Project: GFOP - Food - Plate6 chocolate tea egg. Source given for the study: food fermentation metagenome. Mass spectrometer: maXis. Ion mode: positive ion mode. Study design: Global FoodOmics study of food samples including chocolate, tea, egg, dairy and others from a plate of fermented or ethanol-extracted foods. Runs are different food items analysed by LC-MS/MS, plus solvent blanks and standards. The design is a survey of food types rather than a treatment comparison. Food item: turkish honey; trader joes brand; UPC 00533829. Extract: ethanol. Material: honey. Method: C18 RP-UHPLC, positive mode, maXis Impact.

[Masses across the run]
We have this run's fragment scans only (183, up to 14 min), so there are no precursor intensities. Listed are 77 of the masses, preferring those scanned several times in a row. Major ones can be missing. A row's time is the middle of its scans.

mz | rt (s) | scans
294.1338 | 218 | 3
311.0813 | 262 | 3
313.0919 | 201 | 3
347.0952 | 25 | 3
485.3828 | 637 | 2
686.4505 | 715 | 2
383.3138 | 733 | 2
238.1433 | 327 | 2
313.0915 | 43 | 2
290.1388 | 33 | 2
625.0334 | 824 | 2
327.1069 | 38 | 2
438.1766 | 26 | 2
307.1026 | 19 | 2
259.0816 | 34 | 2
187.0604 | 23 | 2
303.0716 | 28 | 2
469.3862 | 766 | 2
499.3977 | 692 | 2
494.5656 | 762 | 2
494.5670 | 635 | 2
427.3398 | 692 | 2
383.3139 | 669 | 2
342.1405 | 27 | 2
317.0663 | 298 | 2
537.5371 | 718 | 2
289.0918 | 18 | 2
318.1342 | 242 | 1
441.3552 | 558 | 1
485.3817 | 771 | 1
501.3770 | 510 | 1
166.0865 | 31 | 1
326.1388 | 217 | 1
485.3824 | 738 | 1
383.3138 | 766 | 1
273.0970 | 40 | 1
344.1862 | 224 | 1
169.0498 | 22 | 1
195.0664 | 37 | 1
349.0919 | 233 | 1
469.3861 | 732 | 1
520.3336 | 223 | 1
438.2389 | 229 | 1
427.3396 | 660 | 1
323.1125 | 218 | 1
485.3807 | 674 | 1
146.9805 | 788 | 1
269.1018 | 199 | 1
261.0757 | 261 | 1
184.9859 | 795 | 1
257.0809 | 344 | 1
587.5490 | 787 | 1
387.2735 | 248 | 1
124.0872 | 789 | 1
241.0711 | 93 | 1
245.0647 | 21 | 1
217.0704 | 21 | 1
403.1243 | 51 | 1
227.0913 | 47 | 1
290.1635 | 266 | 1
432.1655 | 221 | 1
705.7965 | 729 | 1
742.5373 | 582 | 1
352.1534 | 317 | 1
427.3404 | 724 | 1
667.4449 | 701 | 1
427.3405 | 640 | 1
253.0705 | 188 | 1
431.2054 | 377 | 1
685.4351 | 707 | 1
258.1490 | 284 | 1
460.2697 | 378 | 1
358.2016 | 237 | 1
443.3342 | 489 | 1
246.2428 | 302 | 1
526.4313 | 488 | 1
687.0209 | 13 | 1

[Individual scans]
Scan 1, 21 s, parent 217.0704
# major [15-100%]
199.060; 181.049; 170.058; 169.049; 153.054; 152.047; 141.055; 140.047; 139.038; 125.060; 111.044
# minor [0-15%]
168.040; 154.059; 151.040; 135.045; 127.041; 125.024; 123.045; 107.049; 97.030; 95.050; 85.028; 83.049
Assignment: C9H13O6+; most likely C9H12O6 as [M+H]+. No structure assigned. Estimated probability 0.77.
Peak assignments: m/z 199.060 C9H11O5+ (H2O lost); m/z 181.049 C9H9O4+ (2 H2O lost); m/z 170.058 C8H10O4+•; m/z 169.049 C8H9O4+ (CH4O2 lost); m/z 153.054 C8H9O3+ (CH2O2 + H2O lost); m/z 152.047 C8H8O3+•; m/z 151.040 C8H7O3+; m/z 141.055 C7H9O3+ (C2H4O3 lost); m/z 140.047 C7H8O3+•; m/z 139.038 C7H7O3+ (C2H6O3 lost); m/z 125.060 C7H9O2+ (C2H4O4 lost); m/z 125.024 C6H5O3+ (C3H8O3 lost); m/z 123.045 C7H7O2+ (C2H6O4 lost); m/z 111.044 C6H7O2+; m/z 85.028 C4H5O2+
Candidates for C9H12O6 [M+H]+, with the chance of each: Cc1cc(=O)c(O)c(C(O)C(O)CO)o1 (in silico): 15%; none of these: 85%

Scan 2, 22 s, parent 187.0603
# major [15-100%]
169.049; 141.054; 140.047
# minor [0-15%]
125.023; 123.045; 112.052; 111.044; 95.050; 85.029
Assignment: C8H11O5+; most likely C8H10O5 as [M+H]+. No structure assigned. Estimated probability 0.98. Class: Pyrans.
Peak assignments: m/z 169.049 C8H9O4+ (H2O lost); m/z 141.054 C7H9O3+ (CH2O2 lost); m/z 140.047 C7H8O3+•; m/z 125.023 C6H5O3+ (C2H6O2 lost); m/z 111.044 C6H7O2+ (C2H4O3 lost); m/z 95.050 C6H7O+ (C2H4O4 lost); m/z 85.029 C4H5O2+
Candidates for C8H10O5 [M+H]+, with the chance of each: Cc1cc(=O)c(O)c(C(O)CO)o1 (in silico): 14%; Cc1oc(C(O)CO)cc(=O)c1O (in silico): 5%; none of these: 81%

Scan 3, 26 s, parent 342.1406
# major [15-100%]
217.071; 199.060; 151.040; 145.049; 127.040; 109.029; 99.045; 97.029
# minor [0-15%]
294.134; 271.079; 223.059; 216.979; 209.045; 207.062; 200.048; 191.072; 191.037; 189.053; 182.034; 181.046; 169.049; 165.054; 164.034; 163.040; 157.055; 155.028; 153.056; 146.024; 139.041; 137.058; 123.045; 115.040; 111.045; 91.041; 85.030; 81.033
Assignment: C12H24NO10+; most likely C12H20O10 as [M+NH4]+. No structure assigned. Estimated probability 0.90.
Peak assignments: m/z 217.071 C9H13O6+; m/z 209.045 C10H9O5+; m/z 199.060 C9H11O5+; m/z 169.049 C8H9O4+; m/z 165.054 C9H9O3+; m/z 164.034 C8H6NO3+; m/z 163.040 C9H7O3+; m/z 153.056 C8H9O3+; m/z 151.040 C8H7O3+; m/z 145.049 C6H9O4+; m/z 127.040 C6H7O3+; m/z 123.045 C7H7O2+; m/z 111.045 C6H7O2+; m/z 109.029 C6H5O2+; m/z 99.045 C5H7O2+; m/z 97.029 C5H5O2+; m/z 81.033 C5H5O+

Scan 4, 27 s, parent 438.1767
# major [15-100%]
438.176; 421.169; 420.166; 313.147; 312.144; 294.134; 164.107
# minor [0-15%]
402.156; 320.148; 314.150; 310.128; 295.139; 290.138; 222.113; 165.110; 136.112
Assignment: Level 4: C21H27NO9 | [M+H]+.
Peak assignments: m/z 438.176 precursor; m/z 420.166 C21H26NO8+ (H2O lost); m/z 312.144 C15H22NO6+; m/z 310.128 C15H20NO6+; m/z 294.134 C15H20NO5+; m/z 222.113 C12H16NO3+; m/z 164.107 C10H14NO+; m/z 136.112 C9H14N+

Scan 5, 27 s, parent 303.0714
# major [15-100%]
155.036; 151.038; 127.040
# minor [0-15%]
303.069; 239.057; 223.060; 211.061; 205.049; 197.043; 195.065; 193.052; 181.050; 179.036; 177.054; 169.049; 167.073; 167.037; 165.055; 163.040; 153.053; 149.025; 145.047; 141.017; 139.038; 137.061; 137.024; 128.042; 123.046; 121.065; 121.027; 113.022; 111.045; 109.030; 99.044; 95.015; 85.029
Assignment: C12H15O9+; most likely C12H14O9 as [M+H]+. No structure assigned. Estimated probability 0.94.
Peak assignments: m/z 303.069 precursor; m/z 223.060 C11H11O5+ (CH4O4 lost); m/z 195.065 C10H11O4+; m/z 181.050 C9H9O4+; m/z 177.054 C10H9O3+; m/z 169.049 C8H9O4+; m/z 165.055 C9H9O3+; m/z 163.040 C9H7O3+; m/z 151.038 C8H7O3+; m/z 139.038 C7H7O3+; m/z 137.024 C7H5O3+; m/z 127.040 C6H7O3+; m/z 121.065 C8H9O+; m/z 99.044 C5H7O2+; m/z 85.029 C4H5O2+
Candidates for C12H14O9 [M+H]+, with the chance of each: O=C(O)C1OC(Oc2cc(O)cc(O)c2)C(O)C(O)C1O: 15%; none of these: 85%

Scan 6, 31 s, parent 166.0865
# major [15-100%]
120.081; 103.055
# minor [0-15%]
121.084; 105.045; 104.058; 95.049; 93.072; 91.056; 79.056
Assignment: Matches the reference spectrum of Phenylalanine. Formula C9H11NO2, ion [M+H]+, structure NC(Cc1ccccc1)C(=O)O.
Peak assignments: m/z 120.081 C8H10N+ phenylalanine immonium; m/z 103.055 C8H7+ (CH5NO2 lost); m/z 95.049 C6H7O+ (C3H5NO lost)

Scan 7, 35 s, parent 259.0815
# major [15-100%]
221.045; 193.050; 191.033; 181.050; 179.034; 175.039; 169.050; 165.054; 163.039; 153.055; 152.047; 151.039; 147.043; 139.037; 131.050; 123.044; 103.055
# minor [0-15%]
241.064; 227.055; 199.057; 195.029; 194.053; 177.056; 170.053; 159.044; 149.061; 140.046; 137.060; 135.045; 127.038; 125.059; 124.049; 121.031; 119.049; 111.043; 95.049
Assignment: C11H15O7+; most likely C11H14O7 as [M+H]+. No structure assigned. Estimated probability 0.92.
Peak assignments: m/z 227.055 C10H11O6+ (CH4O lost); m/z 195.029 C9H7O5+; m/z 193.050 C10H9O4+; m/z 191.033 C10H7O4+; m/z 181.050 C9H9O4+ (C2H6O3 lost); m/z 179.034 C9H7O4+; m/z 175.039 C10H7O3+; m/z 169.050 C8H9O4+ (C3H6O3 lost); m/z 165.054 C9H9O3+ (C2H6O4 lost); m/z 163.039 C9H7O3+; m/z 159.044 C10H7O2+; m/z 153.055 C8H9O3+; m/z 152.047 C8H8O3+•; m/z 151.039 C8H7O3+; m/z 149.061 C9H9O2+; m/z 147.043 C9H7O2+; m/z 137.060 C8H9O2+; m/z 135.045 C8H7O2+; m/z 131.050 C9H7O+; m/z 127.038 C6H7O3+; m/z 125.059 C7H9O2+; m/z 123.044 C7H7O2+; m/z 119.049 C8H7O+; m/z 103.055 C8H7+; m/z 95.049 C6H7O+

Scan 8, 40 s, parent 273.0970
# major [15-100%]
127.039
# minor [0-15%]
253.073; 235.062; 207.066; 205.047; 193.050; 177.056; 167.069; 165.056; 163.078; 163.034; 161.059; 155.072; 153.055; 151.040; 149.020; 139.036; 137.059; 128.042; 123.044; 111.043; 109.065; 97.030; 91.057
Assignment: C12H17O7+; most likely C12H16O7 as [M+H]+. No structure assigned. Estimated probability 0.82.
Peak assignments: m/z 207.066 C11H11O4+; m/z 193.050 C10H9O4+; m/z 167.069 C9H11O3+; m/z 161.059 C10H9O2+; m/z 153.055 C8H9O3+; m/z 151.040 C8H7O3+; m/z 137.059 C8H9O2+; m/z 127.039 C6H7O3+; m/z 123.044 C7H7O2+; m/z 111.043 C6H7O2+; m/z 109.065 C7H9O+
Candidates for C12H16O7 [M+H]+, with the chance of each: Arbutin, OCC1OC(Oc2ccc(O)cc2)C(O)C(O)C1O: 9%; Cc1occc(=O)c1OC1OC(C)C(O)C(O)C1O: 3%; none of these: 88%

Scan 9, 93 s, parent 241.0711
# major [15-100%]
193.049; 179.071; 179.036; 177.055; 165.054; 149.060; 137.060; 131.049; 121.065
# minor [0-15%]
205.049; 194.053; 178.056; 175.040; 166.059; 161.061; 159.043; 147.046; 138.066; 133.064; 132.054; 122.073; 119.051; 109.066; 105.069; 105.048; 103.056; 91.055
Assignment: C11H13O6+; most likely C11H12O6 as [M+H]+. No structure assigned. Estimated probability 0.92.
Peak assignments: m/z 205.049 C11H9O4+ (2 H2O lost); m/z 193.049 C10H9O4+ (CH4O2 lost); m/z 179.071 C10H11O3+ (CH2O3 lost); m/z 177.055 C10H9O3+ (CH2O2 + H2O lost); m/z 175.040 C10H7O3+; m/z 165.054 C9H9O3+ (C2H4O3 lost); m/z 149.060 C9H9O2+ (C2H4O4 lost); m/z 137.060 C8H9O2+; m/z 133.064 C9H9O+; m/z 131.049 C9H7O+; m/z 121.065 C8H9O+; m/z 105.069 C8H9+; m/z 91.055 C7H7+

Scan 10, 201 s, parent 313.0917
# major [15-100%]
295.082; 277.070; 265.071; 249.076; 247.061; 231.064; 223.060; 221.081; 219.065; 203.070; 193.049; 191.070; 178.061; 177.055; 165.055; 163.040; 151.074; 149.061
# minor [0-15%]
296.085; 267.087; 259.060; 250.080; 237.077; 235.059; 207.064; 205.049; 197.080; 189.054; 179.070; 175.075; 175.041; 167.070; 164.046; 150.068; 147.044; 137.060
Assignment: C14H17O8+; most likely C14H16O8 as [M+H]+. No structure assigned. Estimated probability 0.99.
Peak assignments: m/z 295.082 C14H15O7+ (H2O lost); m/z 277.070 C14H13O6+ (2 H2O lost); m/z 267.087 C13H15O6+ (CH2O2 lost); m/z 265.071 C13H13O6+ (CH4O2 lost); m/z 259.060 C14H11O5+ (3 H2O lost); m/z 249.076 C13H13O5+ (CH2O2 + H2O lost); m/z 223.060 C11H11O5+ (C3H6O3 lost); m/z 221.081 C12H13O4+ (C2H4O4 lost); m/z 219.065 C12H11O4+ (C2H6O4 lost); m/z 205.049 C11H9O4+; m/z 203.070 C12H11O3+; m/z 197.080 C10H13O4+; m/z 193.049 C10H9O4+; m/z 191.070 C11H11O3+; m/z 189.054 C11H9O3+; m/z 179.070 C10H11O3+; m/z 177.055 C10H9O3+; m/z 175.075 C11H11O2+; m/z 167.070 C9H11O3+; m/z 165.055 C9H9O3+; m/z 163.040 C9H7O3+; m/z 150.068 C9H10O2+•; m/z 149.061 C9H9O2+; m/z 147.044 C9H7O2+; m/z 137.060 C8H9O2+

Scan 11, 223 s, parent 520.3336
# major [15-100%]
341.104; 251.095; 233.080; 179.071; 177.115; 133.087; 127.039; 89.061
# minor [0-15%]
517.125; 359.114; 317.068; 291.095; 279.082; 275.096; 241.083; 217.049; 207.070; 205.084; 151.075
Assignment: Likely undecaethylene glycol, OCCOCCOCCOCCOCCOCCOCCOCCOCCOCCOCCO (C22H46O12, [M+NH4]+).

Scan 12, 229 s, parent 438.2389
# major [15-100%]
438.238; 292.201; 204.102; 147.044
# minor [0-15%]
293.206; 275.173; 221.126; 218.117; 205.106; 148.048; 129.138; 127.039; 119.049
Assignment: [M+H]+, C25H31N3O4, O=C(C=Cc1ccc(O)cc1)NCCCCNCCCNC(=O)C=Cc1ccc(O)cc1, Dicoumaroyl Spermidine [level 2].
Peak assignments: m/z 438.238 precursor; m/z 292.201 C16H26N3O2+; m/z 204.102 C12H14NO2+ from *CCCNC(=O)C=Cc1ccc(O)cc1; m/z 147.044 C9H7O2+ coumaroyl acylium; m/z 129.138 C7H17N2+; m/z 119.049 C8H7O+ from *C=Cc1ccc(O)cc1

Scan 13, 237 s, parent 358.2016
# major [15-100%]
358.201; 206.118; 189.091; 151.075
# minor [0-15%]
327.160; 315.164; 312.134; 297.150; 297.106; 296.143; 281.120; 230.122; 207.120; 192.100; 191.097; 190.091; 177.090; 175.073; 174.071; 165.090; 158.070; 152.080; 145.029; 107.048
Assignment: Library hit: Laudanosine; C21H27NO4; [M+H]+; COc1ccc(CC2c3cc(OC)c(OC)cc3CCN2C)cc1OC.
Peak assignments: m/z 358.201 precursor; m/z 327.160 C20H23O4+ (CH5N lost); m/z 206.118 C12H16NO2+ from *C1c2cc(OC)c(OC)cc2CCN1C; m/z 189.091 C12H13O2+; m/z 177.090 C11H13O2+; m/z 151.075 C9H11O2+ from *Cc1ccc(OC)c(OC)c1

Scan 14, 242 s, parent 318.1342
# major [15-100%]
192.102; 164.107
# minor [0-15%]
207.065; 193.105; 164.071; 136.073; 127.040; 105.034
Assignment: C17H20NO5+; most likely C17H19NO5 as [M+H]+. No structure assigned. Estimated probability 0.98.
Peak assignments: m/z 207.065 C11H11O4+; m/z 192.102 C11H14NO2+; m/z 164.107 C10H14NO+; m/z 127.040 C6H7O3+

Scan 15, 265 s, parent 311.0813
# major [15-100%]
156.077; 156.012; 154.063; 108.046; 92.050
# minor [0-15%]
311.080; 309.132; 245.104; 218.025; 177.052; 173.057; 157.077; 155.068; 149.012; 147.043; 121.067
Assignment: Putatively Sulfadimethoxine (C12H14N4O4S, [M+H]+): COc1cc(NS(=O)(=O)c2ccc(N)cc2)nc(OC)n1 Ambiguous: Sulfadoxine (COc1ncnc(NS(=O)(=O)c2ccc(N)cc2)c1OC) fits too.
Peak assignments: m/z 311.080 precursor; m/z 245.104 C12H13N4O2+ (H2O2S lost); m/z 173.057 C6H9N2O4+; m/z 156.077 C6H10N3O2+; m/z 156.012 C6H6NO2S+; m/z 154.063 C8H10O3+•; m/z 92.050 C6H6N+

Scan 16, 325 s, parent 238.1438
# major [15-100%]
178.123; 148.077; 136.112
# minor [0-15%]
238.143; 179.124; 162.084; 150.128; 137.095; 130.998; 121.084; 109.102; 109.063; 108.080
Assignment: C13H20NO3+; most likely C13H19NO3 as [M+H]+. No structure assigned. Estimated probability 0.85.
Peak assignments: m/z 238.143 precursor; m/z 178.123 C11H16NO+ (C2H4O2 lost); m/z 150.128 C10H16N+ (C3H4O3 lost); m/z 148.077 C9H10NO+ (C4H10O2 lost); m/z 136.112 C9H14N+

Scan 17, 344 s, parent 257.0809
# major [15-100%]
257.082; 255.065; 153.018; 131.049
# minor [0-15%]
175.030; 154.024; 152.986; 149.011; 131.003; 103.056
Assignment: Tentatively Pinocembrin, O=C1CC(c2ccccc2)Oc2cc(O)cc(O)c21 (C15H12O4, [M+H]+). Estimated probability 0.56.
Peak assignments: m/z 257.082 precursor; m/z 153.018 C7H5O4+; m/z 131.049 C9H7O+
Candidates for C15H12O4 [M+H]+, with the chance of each: Pinocembrin, O=C1CC(c2ccccc2)Oc2cc(O)cc(O)c21: 56%; Pinocembrin chalcone, O=C(C=Cc1ccccc1)c1c(O)cc(O)cc1O: 14%; none of these: 30%

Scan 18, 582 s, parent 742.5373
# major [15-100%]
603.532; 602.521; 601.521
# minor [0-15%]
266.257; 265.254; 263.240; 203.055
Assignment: phosphatidylethanolamine; PE 36:3; C41H76NO8P; [M+H]+.
Peak assignments: m/z 601.521 C39H69O4+

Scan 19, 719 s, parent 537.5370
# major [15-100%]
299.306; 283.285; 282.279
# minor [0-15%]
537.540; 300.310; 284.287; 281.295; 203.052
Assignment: Tentatively N-[2-(hexadecanoylamino)ethyl]hexadecanamide, CCCCCCCCCCCCCCCC(=O)NCCNC(=O)CCCCCCCCCCCCCCC or a related isomer (C34H68N2O2, [M+H]+). Estimated probability 0.68. Class: Fatty Acyls.
Peak assignments: m/z 537.540 precursor; m/z 299.306 C18H39N2O+; m/z 282.279 C18H36NO+; m/z 281.295 C18H37N2+

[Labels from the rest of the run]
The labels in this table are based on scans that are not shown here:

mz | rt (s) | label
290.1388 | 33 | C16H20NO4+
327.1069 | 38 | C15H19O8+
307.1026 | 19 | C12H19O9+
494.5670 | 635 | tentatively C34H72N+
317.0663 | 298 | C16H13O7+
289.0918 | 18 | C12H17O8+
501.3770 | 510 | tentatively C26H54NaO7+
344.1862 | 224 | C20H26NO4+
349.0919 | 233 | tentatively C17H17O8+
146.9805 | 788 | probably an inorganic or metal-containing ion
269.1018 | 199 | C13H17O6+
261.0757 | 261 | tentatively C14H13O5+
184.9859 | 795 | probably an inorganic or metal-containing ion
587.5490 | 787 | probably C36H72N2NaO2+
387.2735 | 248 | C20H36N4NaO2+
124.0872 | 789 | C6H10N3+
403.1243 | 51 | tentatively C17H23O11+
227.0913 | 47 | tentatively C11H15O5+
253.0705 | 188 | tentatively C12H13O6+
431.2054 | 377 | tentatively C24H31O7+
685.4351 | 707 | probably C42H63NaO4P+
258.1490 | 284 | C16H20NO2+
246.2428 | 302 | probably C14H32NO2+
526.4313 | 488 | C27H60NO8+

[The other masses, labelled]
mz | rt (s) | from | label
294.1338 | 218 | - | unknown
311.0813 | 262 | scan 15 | putatively Sulfadimethoxine or an isomer, C12H14N4O4S [M+H]+, often an added standard
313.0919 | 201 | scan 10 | probably C14H16O8 [M+H]+
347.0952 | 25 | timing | probably [M+Na]+ of the molecule that gives 342.1405 (C12H20O10)
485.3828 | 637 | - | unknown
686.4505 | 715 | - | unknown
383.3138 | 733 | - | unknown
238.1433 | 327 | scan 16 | probably C13H19NO3 [M+H]+
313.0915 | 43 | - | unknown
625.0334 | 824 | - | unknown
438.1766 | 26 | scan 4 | probably C21H27NO9 [M+H]+
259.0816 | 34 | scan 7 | probably C11H14O7 [M+H]+
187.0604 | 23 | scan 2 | probably C8H10O5 [M+H]+
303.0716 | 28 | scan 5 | probably C12H14O9 [M+H]+
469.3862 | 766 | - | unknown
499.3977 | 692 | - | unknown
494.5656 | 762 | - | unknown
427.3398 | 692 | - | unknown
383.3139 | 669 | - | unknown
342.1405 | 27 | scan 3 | probably C12H20O10 [M+NH4]+
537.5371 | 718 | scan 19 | tentatively N-[2-(hexadecanoylamino)ethyl]hexadecanamide or an isomer, C34H68N2O2 [M+H]+, usually a lab contaminant
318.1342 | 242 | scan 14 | probably C17H19NO5 [M+H]+
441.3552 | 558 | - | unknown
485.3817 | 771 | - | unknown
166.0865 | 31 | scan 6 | putatively Phenylalanine, C9H11NO2 [M+H]+
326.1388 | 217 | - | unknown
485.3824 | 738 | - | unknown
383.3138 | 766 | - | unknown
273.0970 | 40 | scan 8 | probably C12H16O7 [M+H]+
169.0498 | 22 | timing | probably [M+H-H2O]+ of the molecule that gives 187.0604 (C8H10O5)
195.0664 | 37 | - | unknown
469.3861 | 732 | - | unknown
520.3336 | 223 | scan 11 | likely undecaethylene glycol, C22H46O12 [M+NH4]+, usually a lab contaminant
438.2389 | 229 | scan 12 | putatively Dicoumaroyl Spermidine, C25H31N3O4 [M+H]+
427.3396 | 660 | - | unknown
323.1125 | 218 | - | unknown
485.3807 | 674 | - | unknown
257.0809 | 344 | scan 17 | tentatively Pinocembrin, C15H12O4 [M+H]+
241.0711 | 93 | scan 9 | probably C11H12O6 [M+H]+
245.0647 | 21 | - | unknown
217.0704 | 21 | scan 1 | probably C9H12O6 [M+H]+
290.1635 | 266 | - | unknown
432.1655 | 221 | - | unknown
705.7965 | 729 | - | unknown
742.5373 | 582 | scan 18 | PE 36:3, C41H76NO8P [M+H]+
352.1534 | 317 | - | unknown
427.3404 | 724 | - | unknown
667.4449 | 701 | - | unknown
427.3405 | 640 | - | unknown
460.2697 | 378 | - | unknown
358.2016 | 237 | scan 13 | putatively Laudanosine, C21H27NO4 [M+H]+
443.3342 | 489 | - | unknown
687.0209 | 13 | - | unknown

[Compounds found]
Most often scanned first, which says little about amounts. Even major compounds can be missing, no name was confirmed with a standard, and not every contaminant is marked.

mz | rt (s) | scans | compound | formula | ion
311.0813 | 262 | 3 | putatively Sulfadimethoxine or an isomer, often an added standard | C12H14N4O4S | [M+H]+
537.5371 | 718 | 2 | tentatively N-[2-(hexadecanoylamino)ethyl]hexadecanamide or an isomer, usually a lab contaminant | C34H68N2O2 | [M+H]+
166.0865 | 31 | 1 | putatively Phenylalanine | C9H11NO2 | [M+H]+
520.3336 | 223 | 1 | likely undecaethylene glycol, usually a lab contaminant | C22H46O12 | [M+NH4]+
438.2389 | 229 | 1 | putatively Dicoumaroyl Spermidine | C25H31N3O4 | [M+H]+
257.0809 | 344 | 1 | tentatively Pinocembrin | C15H12O4 | [M+H]+
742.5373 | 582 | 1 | PE 36:3 | C41H76NO8P | [M+H]+
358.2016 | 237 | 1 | putatively Laudanosine | C21H27NO4 | [M+H]+